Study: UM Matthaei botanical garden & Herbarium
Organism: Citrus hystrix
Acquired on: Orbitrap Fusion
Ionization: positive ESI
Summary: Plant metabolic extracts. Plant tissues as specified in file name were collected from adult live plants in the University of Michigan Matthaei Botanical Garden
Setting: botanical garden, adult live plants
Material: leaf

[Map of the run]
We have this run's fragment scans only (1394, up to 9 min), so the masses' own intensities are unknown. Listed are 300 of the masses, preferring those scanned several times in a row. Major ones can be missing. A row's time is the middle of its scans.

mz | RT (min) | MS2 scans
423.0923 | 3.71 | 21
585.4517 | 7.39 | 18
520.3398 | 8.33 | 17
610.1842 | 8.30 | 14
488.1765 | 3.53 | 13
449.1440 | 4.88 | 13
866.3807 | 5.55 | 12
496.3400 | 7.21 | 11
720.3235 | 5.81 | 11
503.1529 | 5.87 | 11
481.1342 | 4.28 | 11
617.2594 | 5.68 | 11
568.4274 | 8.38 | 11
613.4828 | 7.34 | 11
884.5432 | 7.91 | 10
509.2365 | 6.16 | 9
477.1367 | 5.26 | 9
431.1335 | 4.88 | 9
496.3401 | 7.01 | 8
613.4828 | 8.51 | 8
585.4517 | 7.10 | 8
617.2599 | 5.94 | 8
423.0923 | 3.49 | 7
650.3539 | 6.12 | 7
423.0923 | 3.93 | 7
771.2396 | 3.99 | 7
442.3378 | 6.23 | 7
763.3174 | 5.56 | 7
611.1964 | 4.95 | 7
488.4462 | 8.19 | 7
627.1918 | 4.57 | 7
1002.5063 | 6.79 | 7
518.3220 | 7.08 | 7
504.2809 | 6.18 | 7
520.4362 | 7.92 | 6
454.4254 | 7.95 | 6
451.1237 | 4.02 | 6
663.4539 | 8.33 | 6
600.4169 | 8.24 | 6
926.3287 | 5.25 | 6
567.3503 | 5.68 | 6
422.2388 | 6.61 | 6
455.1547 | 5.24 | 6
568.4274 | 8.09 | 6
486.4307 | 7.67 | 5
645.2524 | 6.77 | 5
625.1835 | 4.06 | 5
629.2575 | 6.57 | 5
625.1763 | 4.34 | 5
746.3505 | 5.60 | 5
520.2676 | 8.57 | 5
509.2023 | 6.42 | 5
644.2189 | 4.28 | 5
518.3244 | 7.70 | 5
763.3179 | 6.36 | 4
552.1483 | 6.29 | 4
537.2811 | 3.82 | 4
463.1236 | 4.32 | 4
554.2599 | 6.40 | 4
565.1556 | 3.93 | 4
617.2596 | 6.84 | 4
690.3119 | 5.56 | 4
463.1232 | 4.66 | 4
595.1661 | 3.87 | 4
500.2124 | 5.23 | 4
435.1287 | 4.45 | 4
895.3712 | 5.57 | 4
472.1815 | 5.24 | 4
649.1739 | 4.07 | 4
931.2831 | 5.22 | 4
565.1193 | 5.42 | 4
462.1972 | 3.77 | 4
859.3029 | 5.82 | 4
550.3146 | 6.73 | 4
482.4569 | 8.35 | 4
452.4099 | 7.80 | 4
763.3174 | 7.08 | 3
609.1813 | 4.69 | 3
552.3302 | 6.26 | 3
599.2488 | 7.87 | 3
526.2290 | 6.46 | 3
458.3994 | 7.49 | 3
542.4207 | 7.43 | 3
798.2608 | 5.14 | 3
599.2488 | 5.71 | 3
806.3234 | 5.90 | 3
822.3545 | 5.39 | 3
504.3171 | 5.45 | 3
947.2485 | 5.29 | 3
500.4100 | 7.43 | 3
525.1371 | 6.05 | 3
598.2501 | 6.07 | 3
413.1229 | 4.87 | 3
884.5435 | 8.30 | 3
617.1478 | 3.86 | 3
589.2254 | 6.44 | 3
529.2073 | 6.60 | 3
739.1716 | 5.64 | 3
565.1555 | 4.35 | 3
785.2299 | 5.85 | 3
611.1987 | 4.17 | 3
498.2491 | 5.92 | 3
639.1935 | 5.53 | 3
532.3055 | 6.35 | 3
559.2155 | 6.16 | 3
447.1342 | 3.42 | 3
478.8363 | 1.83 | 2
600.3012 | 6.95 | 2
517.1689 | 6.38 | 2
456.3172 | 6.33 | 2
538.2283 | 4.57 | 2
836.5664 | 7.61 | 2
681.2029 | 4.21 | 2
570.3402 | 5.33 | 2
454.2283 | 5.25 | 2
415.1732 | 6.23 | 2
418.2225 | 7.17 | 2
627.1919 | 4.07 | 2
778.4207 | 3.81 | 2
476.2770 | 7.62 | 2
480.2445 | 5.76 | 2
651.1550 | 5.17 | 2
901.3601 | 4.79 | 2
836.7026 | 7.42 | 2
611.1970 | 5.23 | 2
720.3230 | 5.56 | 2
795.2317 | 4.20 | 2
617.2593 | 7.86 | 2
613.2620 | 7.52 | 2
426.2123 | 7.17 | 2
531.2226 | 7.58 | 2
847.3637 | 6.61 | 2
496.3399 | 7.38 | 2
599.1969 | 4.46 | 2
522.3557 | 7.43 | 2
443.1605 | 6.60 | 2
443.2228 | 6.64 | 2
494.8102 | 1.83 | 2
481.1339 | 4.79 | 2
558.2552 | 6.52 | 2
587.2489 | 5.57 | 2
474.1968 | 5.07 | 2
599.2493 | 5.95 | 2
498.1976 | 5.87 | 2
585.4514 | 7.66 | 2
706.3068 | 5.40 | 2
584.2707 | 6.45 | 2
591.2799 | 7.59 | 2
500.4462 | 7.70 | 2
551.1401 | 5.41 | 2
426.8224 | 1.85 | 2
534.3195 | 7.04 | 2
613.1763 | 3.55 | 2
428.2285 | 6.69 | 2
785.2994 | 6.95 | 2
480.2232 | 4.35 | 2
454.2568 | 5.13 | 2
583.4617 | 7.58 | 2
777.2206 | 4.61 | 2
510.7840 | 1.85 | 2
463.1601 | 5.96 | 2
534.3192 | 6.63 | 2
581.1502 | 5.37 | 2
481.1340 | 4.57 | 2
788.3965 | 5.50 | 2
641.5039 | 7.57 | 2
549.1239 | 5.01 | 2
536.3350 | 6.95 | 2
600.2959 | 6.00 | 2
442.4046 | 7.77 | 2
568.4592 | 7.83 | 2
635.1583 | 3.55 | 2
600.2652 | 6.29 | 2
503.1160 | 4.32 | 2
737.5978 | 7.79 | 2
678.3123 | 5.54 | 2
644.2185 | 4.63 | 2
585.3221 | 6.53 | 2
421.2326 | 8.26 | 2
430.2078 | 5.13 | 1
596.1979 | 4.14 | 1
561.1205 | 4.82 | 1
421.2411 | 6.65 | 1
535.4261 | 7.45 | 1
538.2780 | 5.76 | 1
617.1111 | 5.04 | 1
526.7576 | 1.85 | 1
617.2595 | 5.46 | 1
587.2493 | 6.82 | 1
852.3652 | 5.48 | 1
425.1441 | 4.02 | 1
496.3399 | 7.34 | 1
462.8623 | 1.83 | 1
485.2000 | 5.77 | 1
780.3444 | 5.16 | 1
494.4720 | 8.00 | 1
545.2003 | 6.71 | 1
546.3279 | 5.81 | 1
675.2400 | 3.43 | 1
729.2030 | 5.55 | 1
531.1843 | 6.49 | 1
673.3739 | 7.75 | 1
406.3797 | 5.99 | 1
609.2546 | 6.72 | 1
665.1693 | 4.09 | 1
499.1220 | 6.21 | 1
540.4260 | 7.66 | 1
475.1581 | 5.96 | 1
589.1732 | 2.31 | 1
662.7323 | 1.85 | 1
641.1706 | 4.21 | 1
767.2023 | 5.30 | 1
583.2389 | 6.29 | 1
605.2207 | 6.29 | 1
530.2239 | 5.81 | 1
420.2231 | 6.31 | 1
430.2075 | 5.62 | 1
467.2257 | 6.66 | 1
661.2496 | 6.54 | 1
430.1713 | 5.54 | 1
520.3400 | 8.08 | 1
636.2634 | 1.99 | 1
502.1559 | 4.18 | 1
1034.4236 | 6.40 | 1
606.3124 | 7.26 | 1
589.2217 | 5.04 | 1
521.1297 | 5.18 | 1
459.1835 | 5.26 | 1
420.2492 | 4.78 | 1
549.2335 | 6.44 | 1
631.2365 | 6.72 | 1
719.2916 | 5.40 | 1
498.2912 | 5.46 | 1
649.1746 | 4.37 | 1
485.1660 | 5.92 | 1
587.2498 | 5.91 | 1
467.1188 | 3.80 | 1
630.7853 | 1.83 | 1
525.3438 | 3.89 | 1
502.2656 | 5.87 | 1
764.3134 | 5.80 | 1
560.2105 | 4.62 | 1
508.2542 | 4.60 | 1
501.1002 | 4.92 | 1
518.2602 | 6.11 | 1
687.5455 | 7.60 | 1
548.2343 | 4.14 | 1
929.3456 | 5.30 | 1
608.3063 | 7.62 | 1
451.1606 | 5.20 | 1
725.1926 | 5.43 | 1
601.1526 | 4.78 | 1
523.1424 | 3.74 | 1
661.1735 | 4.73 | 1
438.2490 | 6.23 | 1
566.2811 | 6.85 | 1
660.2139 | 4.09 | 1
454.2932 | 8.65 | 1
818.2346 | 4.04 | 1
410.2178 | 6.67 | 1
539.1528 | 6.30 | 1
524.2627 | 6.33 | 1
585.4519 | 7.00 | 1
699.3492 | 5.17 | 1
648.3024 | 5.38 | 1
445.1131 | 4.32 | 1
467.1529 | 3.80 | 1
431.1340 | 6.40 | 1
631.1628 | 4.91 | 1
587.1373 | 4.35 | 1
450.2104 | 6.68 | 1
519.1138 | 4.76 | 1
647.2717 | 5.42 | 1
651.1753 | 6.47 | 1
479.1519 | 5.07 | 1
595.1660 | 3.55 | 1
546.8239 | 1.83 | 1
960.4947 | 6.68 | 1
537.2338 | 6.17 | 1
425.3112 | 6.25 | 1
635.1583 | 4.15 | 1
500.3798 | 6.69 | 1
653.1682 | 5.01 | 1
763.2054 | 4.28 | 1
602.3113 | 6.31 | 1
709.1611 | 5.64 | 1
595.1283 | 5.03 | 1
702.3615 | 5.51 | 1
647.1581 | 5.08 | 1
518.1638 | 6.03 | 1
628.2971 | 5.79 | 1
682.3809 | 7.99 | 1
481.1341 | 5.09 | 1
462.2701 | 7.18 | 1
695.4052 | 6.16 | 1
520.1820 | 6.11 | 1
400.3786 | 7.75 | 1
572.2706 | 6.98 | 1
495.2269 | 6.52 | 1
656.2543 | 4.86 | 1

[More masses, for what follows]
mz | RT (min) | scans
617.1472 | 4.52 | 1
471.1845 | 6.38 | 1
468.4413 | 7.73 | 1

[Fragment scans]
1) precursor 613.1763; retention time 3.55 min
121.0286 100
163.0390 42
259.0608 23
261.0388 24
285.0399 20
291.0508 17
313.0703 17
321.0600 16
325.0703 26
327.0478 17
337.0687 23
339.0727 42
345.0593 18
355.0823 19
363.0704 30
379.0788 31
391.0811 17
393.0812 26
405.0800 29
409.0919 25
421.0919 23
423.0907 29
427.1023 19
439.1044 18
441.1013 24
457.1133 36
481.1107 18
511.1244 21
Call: Tentatively O=C(CC(=O)c1c(O)c(C2OC(CO)C(O)C(O)C2O)c(O)c(C2OC(CO)C(O)C(O)C2O)c1O)c1ccc(O)cc1 or a related isomer (C27H32O16, [M+H]+). (p = 0.52).
Candidates for C27H32O16 [M+H]+, with the chance of each:
  O=C(CC(=O)c1c(O)c(C2OC(CO)C(O)C(O)C2O)c(O)c(C2OC(CO)C(O)C(O)C2O)c1O)c1ccc(O)cc1: 0.41
  O=C1CC(O)(c2ccc(O)cc2)Oc2c1c(O)c(C1OC(CO)C(O)C(O)C1O)c(O)c2C1OC(CO)C(O)C(O)C1O: 0.14
  none of these: 0.45

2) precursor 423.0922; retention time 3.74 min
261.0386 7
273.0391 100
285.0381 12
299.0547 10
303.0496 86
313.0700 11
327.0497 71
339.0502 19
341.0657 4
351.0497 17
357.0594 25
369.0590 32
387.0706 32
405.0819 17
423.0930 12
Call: Putatively Mangiferin (C19H18O11, [M+H]+): O=c1c2cc(O)c(O)cc2oc2cc(O)c(C3OC(CO)C(O)C(O)C3O)c(O)c12. Belongs to Organoheterocyclic compounds / Benzopyrans.

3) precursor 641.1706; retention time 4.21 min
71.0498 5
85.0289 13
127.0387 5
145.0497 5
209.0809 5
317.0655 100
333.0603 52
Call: Assigned product ions: 333.0603 C16H13O8+, 317.0655 C16H13O7+, 209.0809 C11H13O4+, 145.0497 C6H9O4+, 85.0289 C4H5O2+, 71.0498 C4H7O+. [M+H]+ of C28H32O17; probably RH-Mpap, COc1cc(O)c2c(=O)c(OC3OC(CO)C(O)C(O)C3OC3OC(CO)C(O)C(O)C3O)c(-c3ccc(O)c(O)c3)oc2c1 or a near isomer. (p = 0.82) Class: Flavonoids.

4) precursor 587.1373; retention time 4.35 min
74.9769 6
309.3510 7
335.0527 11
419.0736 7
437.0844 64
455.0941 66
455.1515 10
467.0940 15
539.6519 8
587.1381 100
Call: Assigned product ions: 467.0940 C22H20NaO10+, 455.0941 C21H20NaO10+, 437.0844 C21H18NaO9+, 419.0736 C21H16NaO8+, 335.0527 C17H12NaO6+. [M+Na]+ of C26H28O14; probably Isovitexin 2''-O-arabinoside, O=c1cc(-c2ccc(O)cc2)oc2cc(O)c(C3OC(CO)C(O)C(O)C3OC3OCC(O)C(O)C3O)c(O)c12 or a near isomer. (p = 0.82).
Candidates for C26H28O14 [M+Na]+, with the chance of each:
  Isovitexin 2''-O-arabinoside, O=c1cc(-c2ccc(O)cc2)oc2cc(O)c(C3OC(CO)C(O)C(O)C3OC3OCC(O)C(O)C3O)c(O)c12: 0.06
  O=c1cc(-c2ccc(O)cc2)oc2c(C3OC(CO)C(O)C(O)C3OC3OC(CO)C(O)C3O)c(O)cc(O)c12: 0.05
  none of these: 0.89

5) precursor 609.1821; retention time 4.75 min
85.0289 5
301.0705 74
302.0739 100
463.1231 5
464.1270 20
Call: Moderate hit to Diosmin, COc1ccc(-c2cc(=O)c3c(O)cc(OC4OC(COC5OC(C)C(O)C(O)C5O)C(O)C(O)C4O)cc3o2)cc1O; C28H32O15 as [M+H]+. The formula is firmer than the structure. The spectrum does not separate it from COc1ccc(-c2oc3cc(OC4OC(C)C(O)C(O)C4O)cc(O)c3c(=O)c2OC2OC(CO)C(O)C(O)C2O)cc1. (Flavonoids)

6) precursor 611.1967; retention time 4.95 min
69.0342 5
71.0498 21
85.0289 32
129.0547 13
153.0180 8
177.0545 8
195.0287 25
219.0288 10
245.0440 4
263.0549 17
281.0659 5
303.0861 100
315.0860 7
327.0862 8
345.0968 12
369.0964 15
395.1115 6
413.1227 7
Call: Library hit: Neohesperidin; C28H34O15; [M+H]+; O1c2cc(OC3OC(CO)C(O)C(O)C3OC3OC(C)C(O)C(O)C3O)cc(O)c2C(=O)CC1c1ccc(OC)c(O)c1. Alternative with the same formula: Hesperidin (COc1ccc(C2CC(=O)c3c(O)cc(OC4OC(COC5OC(C)C(O)C(O)C5O)C(O)C(O)C4O)cc3O2)cc1O). Belongs to Phenylpropanoids and polyketides > Flavonoids.

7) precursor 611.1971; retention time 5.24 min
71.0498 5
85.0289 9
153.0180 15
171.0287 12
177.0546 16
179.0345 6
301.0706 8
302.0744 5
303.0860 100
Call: Tentatively Hesperidin, COc1ccc(C2CC(=O)c3c(O)cc(OC4OC(COC5OC(C)C(O)C(O)C5O)C(O)C(O)C4O)cc3O2)cc1O or a related isomer (C28H34O15, [M+H]+). (p = 0.51) Class: Flavonoids.

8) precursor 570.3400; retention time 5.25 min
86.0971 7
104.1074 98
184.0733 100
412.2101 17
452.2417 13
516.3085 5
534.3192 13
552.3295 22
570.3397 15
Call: Fragments: 552.3295 C26H51NO9P+, 412.2101 C17H35NO8P+, 184.0733 C5H15NO4P+, 104.1074 C5H14NO+. A weak lead: LPC 18:1;O3, C26H52NO10P, [M+H]+. (p = 0.94)

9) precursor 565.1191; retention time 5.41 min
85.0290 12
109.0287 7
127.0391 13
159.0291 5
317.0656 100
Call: Isorhamnetin 3-(6''-malonylglucoside), COc1cc(-c2oc3cc(O)cc(O)c3c(=O)c2OC2OC(COC(=O)CC(=O)O)C(O)C(O)C2O)ccc1O or a close isomer (C25H24O15, [M+H]+). (p = 0.92). Class: Flavonoids.
Candidates for C25H24O15 [M+H]+, with the chance of each:
  Isorhamnetin 3-(6''-malonylglucoside), COc1cc(-c2oc3cc(O)cc(O)c3c(=O)c2OC2OC(COC(=O)CC(=O)O)C(O)C(O)C2O)ccc1O: 0.49
  none of these: 0.51

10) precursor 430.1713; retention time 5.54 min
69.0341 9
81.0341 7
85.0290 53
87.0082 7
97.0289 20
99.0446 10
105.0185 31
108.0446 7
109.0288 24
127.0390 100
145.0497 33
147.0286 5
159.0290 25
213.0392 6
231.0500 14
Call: Tentatively C=CCc1ccc(OC2OC(COC(=O)CC(=O)O)C(O)C(O)C2O)c(OC)c1 or a related isomer (C19H24O10, [M+NH4]+). (p = 0.50).
Candidates for C19H24O10 [M+NH4]+, with the chance of each:
  C=CCc1ccc(OC2OC(COC(=O)CC(=O)O)C(O)C(O)C2O)c(OC)c1: 0.26
  none of these: 0.74

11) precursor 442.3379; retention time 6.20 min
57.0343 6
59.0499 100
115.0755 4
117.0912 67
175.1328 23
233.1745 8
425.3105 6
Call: [M+NH4]+ of C21H44O8, probably PPG (7), CC(O)COC(C)COC(C)COC(C)COC(C)COC(C)COC(C)CO. (p = 0.86). Class: Organooxygen compounds.
Candidates for C21H44O8 [M+NH4]+, with the chance of each:
  PPG (7), CC(O)COC(C)COC(C)COC(C)COC(C)COC(C)COC(C)CO: 0.86
  CC(O)COCC(C)OCC(C)OCC(C)OCC(C)OCC(C)OCC(C)O: 0.03
  none of these: 0.11

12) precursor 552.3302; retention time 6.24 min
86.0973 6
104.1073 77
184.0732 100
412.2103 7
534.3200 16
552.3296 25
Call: A weak lead: LPC 18:2;O2, C26H50NO9P, [M+H]+. (p = 0.90)

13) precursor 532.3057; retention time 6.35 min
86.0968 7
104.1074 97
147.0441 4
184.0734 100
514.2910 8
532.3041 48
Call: Likely the lipid PC 18:3 (C26H46NO8P, [M+H]+). (p = 0.74)

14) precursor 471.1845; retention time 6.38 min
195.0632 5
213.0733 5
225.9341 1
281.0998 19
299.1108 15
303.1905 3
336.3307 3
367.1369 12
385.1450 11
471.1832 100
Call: Fragment formulas: 299.1108 C12H20NaO7+, 281.0998 C12H18NaO6+. [M+Na]+ of C20H32O11, probably CC(O)CC(=O)OC(C)CC(=O)OC(C)CC(=O)OC(C)CC(=O)OC(C)CC(=O)O. (p = 0.78). Class: Carboxylic acids and derivatives.
Candidates for C20H32O11 [M+Na]+, with the chance of each:
  CC(O)CC(=O)OC(C)CC(=O)OC(C)CC(=O)OC(C)CC(=O)OC(C)CC(=O)O: 0.78
  none of these: 0.22

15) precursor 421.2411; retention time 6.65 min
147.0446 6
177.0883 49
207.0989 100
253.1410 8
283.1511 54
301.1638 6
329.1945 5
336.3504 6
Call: [M+H]+ of C16H32N6O7, probably COCOCN(COC)c1nc(N(COC)COC)nc(N(COC)COC)n1. (p = 0.75). Class: Organonitrogen compounds.
Candidates for C16H32N6O7 [M+H]+, with the chance of each:
  COCOCN(COC)c1nc(N(COC)COC)nc(N(COC)COC)n1: 0.75
  none of these: 0.25

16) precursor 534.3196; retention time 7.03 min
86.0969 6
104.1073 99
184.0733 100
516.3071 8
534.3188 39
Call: Assigned ions: 516.3071 C26H47NO7P+, 184.0733 C5H15NO4P+, 104.1073 C5H14NO+, 86.0969 C5H12N+. Likely the lipid PC 18:2 (C26H48NO8P, [M+H]+). (p = 0.88)

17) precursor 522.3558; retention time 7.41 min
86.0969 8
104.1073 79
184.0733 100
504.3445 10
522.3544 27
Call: [M+H]+ of LPC 18:1, C26H52NO7P (rule-based lipid annotation).

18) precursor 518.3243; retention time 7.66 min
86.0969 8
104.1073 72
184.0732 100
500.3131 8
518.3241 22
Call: lysophosphatidylcholine; LPC 18:3; C26H48NO7P; [M+H]+. The chain is known only by its carbons and double bonds.

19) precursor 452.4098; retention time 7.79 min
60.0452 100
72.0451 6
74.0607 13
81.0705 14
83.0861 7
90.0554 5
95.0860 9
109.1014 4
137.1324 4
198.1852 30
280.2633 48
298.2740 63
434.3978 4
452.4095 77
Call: A weak lead: Cer 28:2;O2, C28H53NO3, [M+H]+. (p = 0.52)

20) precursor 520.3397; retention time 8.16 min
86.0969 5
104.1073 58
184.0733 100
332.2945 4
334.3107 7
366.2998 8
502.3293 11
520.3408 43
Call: Level 3: LPC 18:2 | C26H50NO7P | [M+H]+.

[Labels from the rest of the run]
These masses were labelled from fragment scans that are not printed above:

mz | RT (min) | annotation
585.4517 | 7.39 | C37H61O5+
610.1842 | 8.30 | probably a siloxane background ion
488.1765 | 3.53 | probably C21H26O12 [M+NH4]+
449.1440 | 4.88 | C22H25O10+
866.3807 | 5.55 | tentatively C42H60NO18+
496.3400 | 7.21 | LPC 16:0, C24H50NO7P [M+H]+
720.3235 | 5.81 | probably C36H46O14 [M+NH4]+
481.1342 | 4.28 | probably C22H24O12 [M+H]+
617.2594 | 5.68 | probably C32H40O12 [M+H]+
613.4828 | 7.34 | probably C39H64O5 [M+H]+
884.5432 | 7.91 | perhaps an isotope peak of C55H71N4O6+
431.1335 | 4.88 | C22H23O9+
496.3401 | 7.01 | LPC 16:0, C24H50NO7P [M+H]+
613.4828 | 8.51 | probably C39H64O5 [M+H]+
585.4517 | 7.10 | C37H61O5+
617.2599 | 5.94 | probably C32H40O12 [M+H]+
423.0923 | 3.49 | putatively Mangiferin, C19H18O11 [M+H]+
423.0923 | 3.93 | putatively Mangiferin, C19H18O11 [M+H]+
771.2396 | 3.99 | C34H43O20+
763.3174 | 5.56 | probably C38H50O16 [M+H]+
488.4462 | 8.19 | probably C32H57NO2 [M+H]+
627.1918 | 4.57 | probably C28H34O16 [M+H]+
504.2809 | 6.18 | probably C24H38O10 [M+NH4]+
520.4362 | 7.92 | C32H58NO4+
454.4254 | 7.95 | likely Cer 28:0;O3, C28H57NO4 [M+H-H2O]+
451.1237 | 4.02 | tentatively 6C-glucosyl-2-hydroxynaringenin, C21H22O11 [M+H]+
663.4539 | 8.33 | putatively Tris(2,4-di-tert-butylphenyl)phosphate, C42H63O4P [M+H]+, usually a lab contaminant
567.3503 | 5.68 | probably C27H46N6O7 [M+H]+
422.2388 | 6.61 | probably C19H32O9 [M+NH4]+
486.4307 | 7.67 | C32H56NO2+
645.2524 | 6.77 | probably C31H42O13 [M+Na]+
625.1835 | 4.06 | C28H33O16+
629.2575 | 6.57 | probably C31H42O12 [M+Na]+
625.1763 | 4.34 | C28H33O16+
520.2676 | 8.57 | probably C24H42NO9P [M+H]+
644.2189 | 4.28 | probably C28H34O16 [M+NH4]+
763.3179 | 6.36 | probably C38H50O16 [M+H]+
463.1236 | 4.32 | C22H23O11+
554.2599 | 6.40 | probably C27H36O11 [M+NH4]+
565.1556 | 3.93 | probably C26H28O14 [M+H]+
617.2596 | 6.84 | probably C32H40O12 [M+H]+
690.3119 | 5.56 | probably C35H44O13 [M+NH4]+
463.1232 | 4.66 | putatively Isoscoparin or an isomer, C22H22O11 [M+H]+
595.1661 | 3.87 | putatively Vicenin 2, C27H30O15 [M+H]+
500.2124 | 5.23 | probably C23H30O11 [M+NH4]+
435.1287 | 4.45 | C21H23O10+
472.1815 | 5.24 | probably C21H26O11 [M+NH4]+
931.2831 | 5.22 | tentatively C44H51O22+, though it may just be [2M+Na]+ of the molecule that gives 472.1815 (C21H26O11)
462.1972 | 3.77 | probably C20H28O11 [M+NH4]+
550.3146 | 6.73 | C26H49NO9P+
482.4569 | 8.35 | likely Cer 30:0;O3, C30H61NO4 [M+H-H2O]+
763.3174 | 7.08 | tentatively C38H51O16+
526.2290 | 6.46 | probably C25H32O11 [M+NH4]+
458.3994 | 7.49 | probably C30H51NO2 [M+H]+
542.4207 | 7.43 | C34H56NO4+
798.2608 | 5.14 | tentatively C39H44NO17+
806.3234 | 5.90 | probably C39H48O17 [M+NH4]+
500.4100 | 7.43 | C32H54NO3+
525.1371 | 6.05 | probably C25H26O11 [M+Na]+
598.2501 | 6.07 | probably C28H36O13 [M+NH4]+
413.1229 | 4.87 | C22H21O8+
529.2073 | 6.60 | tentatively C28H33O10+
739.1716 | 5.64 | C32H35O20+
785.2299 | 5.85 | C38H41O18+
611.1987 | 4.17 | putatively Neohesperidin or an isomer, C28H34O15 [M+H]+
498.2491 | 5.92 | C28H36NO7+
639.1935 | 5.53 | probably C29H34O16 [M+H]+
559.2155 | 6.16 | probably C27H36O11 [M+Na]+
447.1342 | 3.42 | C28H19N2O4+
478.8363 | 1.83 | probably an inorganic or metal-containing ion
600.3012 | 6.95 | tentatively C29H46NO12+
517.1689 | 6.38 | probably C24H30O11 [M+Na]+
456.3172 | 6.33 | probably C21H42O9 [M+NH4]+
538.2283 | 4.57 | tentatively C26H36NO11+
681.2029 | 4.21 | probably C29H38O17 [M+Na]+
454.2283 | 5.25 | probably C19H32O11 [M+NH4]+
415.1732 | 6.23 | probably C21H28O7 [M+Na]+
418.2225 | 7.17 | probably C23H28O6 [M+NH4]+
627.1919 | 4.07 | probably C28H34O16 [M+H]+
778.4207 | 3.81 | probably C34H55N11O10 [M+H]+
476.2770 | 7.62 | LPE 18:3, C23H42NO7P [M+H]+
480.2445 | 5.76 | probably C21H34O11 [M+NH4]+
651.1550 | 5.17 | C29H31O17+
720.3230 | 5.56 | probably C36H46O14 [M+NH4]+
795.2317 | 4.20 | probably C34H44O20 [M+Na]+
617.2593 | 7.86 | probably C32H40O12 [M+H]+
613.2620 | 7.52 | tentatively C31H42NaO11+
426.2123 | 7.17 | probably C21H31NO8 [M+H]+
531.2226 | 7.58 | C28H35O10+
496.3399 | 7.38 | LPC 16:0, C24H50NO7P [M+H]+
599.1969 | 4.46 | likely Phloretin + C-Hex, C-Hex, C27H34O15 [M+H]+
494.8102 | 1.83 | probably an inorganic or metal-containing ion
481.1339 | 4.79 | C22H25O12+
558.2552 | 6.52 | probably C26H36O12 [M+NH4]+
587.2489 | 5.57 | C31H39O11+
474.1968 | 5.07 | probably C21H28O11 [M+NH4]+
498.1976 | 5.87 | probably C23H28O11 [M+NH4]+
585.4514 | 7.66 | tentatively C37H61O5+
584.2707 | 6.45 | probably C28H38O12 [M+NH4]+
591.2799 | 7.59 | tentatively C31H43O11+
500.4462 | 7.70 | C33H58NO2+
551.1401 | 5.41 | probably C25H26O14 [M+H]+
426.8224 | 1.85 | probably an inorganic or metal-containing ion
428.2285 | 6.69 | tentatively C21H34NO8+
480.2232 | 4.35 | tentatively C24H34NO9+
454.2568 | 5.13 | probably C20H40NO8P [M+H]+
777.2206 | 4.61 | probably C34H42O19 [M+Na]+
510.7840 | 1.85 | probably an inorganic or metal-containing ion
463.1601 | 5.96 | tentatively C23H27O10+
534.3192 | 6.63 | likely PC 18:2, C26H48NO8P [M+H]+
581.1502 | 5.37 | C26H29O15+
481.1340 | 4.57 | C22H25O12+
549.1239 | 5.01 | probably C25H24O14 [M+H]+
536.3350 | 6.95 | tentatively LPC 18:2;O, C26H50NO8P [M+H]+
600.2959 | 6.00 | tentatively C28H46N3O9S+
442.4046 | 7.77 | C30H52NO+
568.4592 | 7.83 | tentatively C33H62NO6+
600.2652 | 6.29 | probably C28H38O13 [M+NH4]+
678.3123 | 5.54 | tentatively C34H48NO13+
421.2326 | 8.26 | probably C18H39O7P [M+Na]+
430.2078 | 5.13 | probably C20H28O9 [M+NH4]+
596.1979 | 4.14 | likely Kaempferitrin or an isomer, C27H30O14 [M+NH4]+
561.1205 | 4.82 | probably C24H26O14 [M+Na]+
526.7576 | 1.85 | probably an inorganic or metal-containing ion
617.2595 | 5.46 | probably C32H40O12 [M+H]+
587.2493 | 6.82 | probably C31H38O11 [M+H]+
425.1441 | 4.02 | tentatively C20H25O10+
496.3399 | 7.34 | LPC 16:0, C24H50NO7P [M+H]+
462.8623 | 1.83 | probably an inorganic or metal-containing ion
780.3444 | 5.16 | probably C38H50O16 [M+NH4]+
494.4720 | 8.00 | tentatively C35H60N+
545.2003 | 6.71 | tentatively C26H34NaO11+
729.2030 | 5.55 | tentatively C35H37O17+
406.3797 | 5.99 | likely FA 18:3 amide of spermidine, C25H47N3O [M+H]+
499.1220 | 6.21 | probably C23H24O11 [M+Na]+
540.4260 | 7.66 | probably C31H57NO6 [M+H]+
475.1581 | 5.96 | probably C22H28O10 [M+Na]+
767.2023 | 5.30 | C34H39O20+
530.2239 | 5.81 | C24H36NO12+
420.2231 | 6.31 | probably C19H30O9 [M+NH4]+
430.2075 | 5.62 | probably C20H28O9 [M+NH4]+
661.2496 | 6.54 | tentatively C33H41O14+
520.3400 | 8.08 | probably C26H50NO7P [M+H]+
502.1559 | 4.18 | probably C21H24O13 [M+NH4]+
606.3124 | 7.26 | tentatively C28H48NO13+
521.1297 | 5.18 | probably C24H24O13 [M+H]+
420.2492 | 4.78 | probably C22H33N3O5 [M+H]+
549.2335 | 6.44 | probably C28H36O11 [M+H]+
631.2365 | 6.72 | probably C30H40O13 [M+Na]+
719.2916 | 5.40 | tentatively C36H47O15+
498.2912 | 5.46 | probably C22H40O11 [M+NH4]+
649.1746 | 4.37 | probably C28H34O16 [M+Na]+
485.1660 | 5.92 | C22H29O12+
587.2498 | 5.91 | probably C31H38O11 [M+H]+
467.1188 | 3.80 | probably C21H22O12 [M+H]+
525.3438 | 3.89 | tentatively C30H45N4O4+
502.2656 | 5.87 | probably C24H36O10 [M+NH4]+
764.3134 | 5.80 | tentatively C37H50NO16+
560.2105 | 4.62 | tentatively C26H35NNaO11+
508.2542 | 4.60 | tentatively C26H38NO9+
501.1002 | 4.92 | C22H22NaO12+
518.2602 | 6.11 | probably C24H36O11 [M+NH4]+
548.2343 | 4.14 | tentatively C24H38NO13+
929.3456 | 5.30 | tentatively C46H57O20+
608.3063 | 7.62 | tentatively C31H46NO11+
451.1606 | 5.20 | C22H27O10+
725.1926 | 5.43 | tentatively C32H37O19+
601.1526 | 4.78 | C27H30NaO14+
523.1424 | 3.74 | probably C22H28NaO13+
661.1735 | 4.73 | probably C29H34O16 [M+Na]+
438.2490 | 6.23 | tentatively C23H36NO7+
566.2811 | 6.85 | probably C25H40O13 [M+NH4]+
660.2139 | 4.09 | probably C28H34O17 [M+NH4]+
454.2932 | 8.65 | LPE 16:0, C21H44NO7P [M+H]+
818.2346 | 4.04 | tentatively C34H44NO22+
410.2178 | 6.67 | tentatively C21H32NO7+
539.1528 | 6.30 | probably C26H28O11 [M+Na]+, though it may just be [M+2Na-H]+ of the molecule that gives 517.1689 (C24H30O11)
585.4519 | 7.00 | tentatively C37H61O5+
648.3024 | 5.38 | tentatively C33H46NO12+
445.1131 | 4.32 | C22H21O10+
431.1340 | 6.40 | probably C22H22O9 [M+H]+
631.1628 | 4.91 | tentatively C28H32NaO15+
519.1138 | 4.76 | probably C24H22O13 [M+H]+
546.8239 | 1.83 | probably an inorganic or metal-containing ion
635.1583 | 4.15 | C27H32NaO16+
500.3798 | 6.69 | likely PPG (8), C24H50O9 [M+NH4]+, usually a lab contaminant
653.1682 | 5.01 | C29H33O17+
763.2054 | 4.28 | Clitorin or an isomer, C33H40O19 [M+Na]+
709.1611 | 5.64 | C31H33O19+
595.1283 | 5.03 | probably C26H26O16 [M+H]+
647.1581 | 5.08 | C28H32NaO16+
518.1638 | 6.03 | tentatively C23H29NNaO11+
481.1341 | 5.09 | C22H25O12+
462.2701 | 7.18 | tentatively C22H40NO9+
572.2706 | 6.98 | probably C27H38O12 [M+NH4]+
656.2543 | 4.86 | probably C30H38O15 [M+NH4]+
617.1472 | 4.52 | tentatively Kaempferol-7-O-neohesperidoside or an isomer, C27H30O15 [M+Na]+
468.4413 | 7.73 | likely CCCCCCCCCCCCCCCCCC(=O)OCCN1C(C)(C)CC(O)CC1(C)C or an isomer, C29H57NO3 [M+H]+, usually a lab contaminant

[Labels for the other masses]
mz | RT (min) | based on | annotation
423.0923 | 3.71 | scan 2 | putatively Mangiferin, C19H18O11 [M+H]+
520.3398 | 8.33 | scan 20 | LPC 18:2, C26H50NO7P [M+H]+
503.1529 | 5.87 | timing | probably [M+Na]+ of the molecule that gives 498.1976 (C23H28O11)
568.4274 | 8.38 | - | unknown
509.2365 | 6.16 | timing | probably [M+Na]+ of the molecule that gives 504.2809 (C24H38O10)
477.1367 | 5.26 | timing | probably [M+Na]+ of the molecule that gives 472.1815 (C21H26O11)
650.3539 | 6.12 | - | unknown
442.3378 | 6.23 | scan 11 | likely PPG (7), C21H44O8 [M+NH4]+, usually a lab contaminant
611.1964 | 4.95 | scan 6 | putatively Neohesperidin or an isomer, C28H34O15 [M+H]+
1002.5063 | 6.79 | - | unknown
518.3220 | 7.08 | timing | probably [M+Na]+ of the molecule that gives 496.3401 (LPC 16:0)
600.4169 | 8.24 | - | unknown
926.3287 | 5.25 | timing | probably [2M+NH4]+ of the molecule that gives 472.1815 (C21H26O11)
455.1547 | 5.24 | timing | probably [M+H]+ of the molecule that gives 472.1815 (C21H26O11)
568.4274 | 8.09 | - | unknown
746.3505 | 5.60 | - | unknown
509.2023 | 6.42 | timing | probably [M+H]+ of the molecule that gives 526.2290 (C25H32O11)
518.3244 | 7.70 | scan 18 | LPC 18:3, C26H48NO7P [M+H]+
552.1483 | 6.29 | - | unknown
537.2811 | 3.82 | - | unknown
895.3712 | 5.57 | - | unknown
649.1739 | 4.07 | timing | probably [M+Na]+ of the molecule that gives 627.1919 (C28H34O16)
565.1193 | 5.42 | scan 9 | Isorhamnetin 3-(6''-malonylglucoside) or an isomer, C25H24O15 [M+H]+
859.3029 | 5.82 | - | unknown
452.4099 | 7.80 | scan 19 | tentatively Cer 28:2;O2, C28H53NO3 [M+H]+
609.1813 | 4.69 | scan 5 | tentatively Diosmin or an isomer, C28H32O15 [M+H]+
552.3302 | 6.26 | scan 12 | tentatively LPC 18:2;O2, C26H50NO9P [M+H]+
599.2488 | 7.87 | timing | probably [M+H-H2O]+ of the molecule that gives 617.2593 (C32H40O12)
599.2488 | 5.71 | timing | probably [M+H-H2O]+ of the molecule that gives 617.2594 (C32H40O12)
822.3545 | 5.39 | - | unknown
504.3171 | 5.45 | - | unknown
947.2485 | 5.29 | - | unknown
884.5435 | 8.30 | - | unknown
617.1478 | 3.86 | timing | probably [M+Na]+ of the molecule that gives 595.1661 (putatively Vicenin 2)
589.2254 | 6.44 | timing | probably [M+Na]+ of the molecule that gives 584.2707 (C28H38O12)
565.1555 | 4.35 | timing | probably [M+H]+ of the molecule that gives 587.1373 (likely Isovitexin 2''-O-arabinoside or an isomer)
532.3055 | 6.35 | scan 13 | likely PC 18:3, C26H46NO8P [M+H]+
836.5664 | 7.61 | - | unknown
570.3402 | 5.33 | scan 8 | tentatively LPC 18:1;O3, C26H52NO10P [M+H]+
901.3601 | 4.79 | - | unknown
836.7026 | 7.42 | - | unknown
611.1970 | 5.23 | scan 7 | tentatively Hesperidin or an isomer, C28H34O15 [M+H]+
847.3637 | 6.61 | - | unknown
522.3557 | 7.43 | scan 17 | LPC 18:1, C26H52NO7P [M+H]+
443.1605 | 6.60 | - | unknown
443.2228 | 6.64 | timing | probably [M+Na]+ of the molecule that gives 421.2411 (likely COCOCN(COC)c1nc(N(COC)COC)nc(N(COC)COC)n1), usually a lab contaminant
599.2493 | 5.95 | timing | probably [M+H-H2O]+ of the molecule that gives 617.2599 (C32H40O12)
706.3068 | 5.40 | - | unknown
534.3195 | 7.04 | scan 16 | likely PC 18:2, C26H48NO8P [M+H]+
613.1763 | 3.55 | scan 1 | tentatively O=C(CC(=O)c1c(O)c(C2OC(CO)C(O)C(O)C2O)c(O)c(C2OC(CO)C(O)C(O)C2O)c1O)c1ccc(O)cc1 or an isomer, C27H32O16 [M+H]+
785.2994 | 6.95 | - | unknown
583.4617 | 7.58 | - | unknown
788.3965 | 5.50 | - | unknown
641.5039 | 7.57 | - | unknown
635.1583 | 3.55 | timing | probably [M+Na]+ of the molecule that gives 613.1763 (C27H32O16)
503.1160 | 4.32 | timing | probably [M+Na]+ of the molecule that gives 481.1342 (C22H24O12)
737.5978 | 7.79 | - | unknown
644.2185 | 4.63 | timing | probably [M+NH4]+ of the molecule that gives 627.1918 (C28H34O16)
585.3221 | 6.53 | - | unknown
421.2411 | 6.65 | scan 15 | likely COCOCN(COC)c1nc(N(COC)COC)nc(N(COC)COC)n1, C16H32N6O7 [M+H]+, usually a lab contaminant
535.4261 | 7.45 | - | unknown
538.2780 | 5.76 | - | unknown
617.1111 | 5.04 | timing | probably [M+Na]+ of the molecule that gives 595.1283 (C26H26O16)
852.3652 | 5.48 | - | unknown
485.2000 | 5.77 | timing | probably [M+Na]+ of the molecule that gives 480.2445 (C21H34O11)
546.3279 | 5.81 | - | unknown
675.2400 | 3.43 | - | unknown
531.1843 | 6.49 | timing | probably [M+Na]+ of the molecule that gives 526.2290 (C25H32O11)
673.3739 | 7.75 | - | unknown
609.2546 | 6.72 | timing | probably [M+H]+ of the molecule that gives 631.2365 (C30H40O13)
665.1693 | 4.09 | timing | probably [M+Na]+ of the molecule that gives 660.2139 (C28H34O17)
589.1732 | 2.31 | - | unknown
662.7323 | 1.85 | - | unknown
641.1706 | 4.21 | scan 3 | likely RH-Mpap or an isomer, C28H32O17 [M+H]+
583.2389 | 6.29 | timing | probably [M+H]+ of the molecule that gives 600.2652 (C28H38O13)
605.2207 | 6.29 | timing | probably [M+Na]+ of the molecule that gives 600.2652 (C28H38O13)
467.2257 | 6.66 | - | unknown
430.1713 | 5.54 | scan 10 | tentatively C=CCc1ccc(OC2OC(COC(=O)CC(=O)O)C(O)C(O)C2O)c(OC)c1 or an isomer, C19H24O10 [M+NH4]+
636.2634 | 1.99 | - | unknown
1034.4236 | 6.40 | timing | probably [2M+NH4]+ of the molecule that gives 526.2290 (C25H32O11)
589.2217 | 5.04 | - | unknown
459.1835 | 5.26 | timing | probably [M+Na]+ of the molecule that gives 454.2283 (C19H32O11)
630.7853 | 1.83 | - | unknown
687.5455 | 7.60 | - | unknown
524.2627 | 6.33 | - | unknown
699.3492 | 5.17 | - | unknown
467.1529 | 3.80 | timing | probably [M+Na]+ of the molecule that gives 462.1972 (C20H28O11)
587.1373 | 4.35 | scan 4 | likely Isovitexin 2''-O-arabinoside or an isomer, C26H28O14 [M+Na]+
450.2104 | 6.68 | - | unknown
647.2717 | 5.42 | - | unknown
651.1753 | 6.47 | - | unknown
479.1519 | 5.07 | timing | probably [M+Na]+ of the molecule that gives 474.1968 (C21H28O11)
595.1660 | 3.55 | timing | probably [M+H-H2O]+ of the molecule that gives 613.1763 (C27H32O16)
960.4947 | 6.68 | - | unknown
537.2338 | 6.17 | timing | probably [M+H]+ of the molecule that gives 559.2155 (C27H36O11)
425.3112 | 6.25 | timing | probably [M+H]+ of the molecule that gives 442.3378 (likely PPG (7)), usually a lab contaminant
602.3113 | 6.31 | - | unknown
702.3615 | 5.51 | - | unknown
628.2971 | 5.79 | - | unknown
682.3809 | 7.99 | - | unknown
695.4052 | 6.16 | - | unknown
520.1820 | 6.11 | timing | probably [M+NH4]+ of the molecule that gives 525.1371 (C25H26O11)
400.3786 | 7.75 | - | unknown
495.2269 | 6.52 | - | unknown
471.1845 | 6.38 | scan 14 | likely CC(O)CC(=O)OC(C)CC(=O)OC(C)CC(=O)OC(C)CC(=O)OC(C)CC(=O)O, C20H32O11 [M+Na]+

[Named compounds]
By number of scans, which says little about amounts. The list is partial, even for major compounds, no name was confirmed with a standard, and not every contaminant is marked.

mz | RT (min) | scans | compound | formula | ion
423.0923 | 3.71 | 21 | putatively Mangiferin | C19H18O11 | [M+H]+
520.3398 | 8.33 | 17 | LPC 18:2 | C26H50NO7P | [M+H]+
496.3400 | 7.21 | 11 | LPC 16:0 | C24H50NO7P | [M+H]+
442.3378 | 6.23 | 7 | likely PPG (7), usually a lab contaminant | C21H44O8 | [M+NH4]+
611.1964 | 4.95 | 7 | putatively Neohesperidin or an isomer | C28H34O15 | [M+H]+
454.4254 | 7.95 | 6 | likely Cer 28:0;O3 | C28H57NO4 | [M+H-H2O]+
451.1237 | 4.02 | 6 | tentatively 6C-glucosyl-2-hydroxynaringenin | C21H22O11 | [M+H]+
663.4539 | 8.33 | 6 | putatively Tris(2,4-di-tert-butylphenyl)phosphate, usually a lab contaminant | C42H63O4P | [M+H]+
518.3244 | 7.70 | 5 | LPC 18:3 | C26H48NO7P | [M+H]+
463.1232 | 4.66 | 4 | putatively Isoscoparin or an isomer | C22H22O11 | [M+H]+
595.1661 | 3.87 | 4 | putatively Vicenin 2 | C27H30O15 | [M+H]+
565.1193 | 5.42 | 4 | Isorhamnetin 3-(6''-malonylglucoside) or an isomer | C25H24O15 | [M+H]+
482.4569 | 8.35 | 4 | likely Cer 30:0;O3 | C30H61NO4 | [M+H-H2O]+
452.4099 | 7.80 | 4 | tentatively Cer 28:2;O2 | C28H53NO3 | [M+H]+
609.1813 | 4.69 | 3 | tentatively Diosmin or an isomer | C28H32O15 | [M+H]+
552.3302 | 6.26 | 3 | tentatively LPC 18:2;O2 | C26H50NO9P | [M+H]+
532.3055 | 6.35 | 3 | likely PC 18:3 | C26H46NO8P | [M+H]+
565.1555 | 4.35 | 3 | likely Isovitexin 2''-O-arabinoside or an isomer | C26H28O14 | probably [M+H]+
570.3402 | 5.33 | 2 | tentatively LPC 18:1;O3 | C26H52NO10P | [M+H]+
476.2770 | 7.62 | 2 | LPE 18:3 | C23H42NO7P | [M+H]+
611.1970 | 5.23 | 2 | tentatively Hesperidin or an isomer | C28H34O15 | [M+H]+
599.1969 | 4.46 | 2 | likely Phloretin + C-Hex, C-Hex | C27H34O15 | [M+H]+
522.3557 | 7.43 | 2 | LPC 18:1 | C26H52NO7P | [M+H]+
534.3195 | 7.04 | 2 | likely PC 18:2 | C26H48NO8P | [M+H]+
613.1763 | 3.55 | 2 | tentatively O=C(CC(=O)c1c(O)c(C2OC(CO)C(O)C(O)C2O)c(O)c(C2OC(CO)C(O)C(O)C2O)c1O)c1ccc(O)cc1 or an isomer | C27H32O16 | [M+H]+
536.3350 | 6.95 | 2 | tentatively LPC 18:2;O | C26H50NO8P | [M+H]+
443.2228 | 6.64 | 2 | likely COCOCN(COC)c1nc(N(COC)COC)nc(N(COC)COC)n1, usually a lab contaminant | C16H32N6O7 | probably [M+Na]+
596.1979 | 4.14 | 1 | likely Kaempferitrin or an isomer | C27H30O14 | [M+NH4]+
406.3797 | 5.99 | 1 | likely FA 18:3 amide of spermidine | C25H47N3O | [M+H]+
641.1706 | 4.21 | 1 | likely RH-Mpap or an isomer | C28H32O17 | [M+H]+
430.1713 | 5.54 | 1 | tentatively C=CCc1ccc(OC2OC(COC(=O)CC(=O)O)C(O)C(O)C2O)c(OC)c1 or an isomer | C19H24O10 | [M+NH4]+
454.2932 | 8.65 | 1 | LPE 16:0 | C21H44NO7P | [M+H]+
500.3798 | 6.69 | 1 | likely PPG (8), usually a lab contaminant | C24H50O9 | [M+NH4]+
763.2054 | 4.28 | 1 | Clitorin or an isomer | C33H40O19 | [M+Na]+
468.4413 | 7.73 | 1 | likely CCCCCCCCCCCCCCCCCC(=O)OCCN1C(C)(C)CC(O)CC1(C)C or an isomer, usually a lab contaminant | C29H57NO3 | [M+H]+
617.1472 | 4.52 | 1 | tentatively Kaempferol-7-O-neohesperidoside or an isomer | C27H30O15 | [M+Na]+
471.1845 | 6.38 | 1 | likely CC(O)CC(=O)OC(C)CC(=O)OC(C)CC(=O)OC(C)CC(=O)OC(C)CC(=O)O | C20H32O11 | [M+Na]+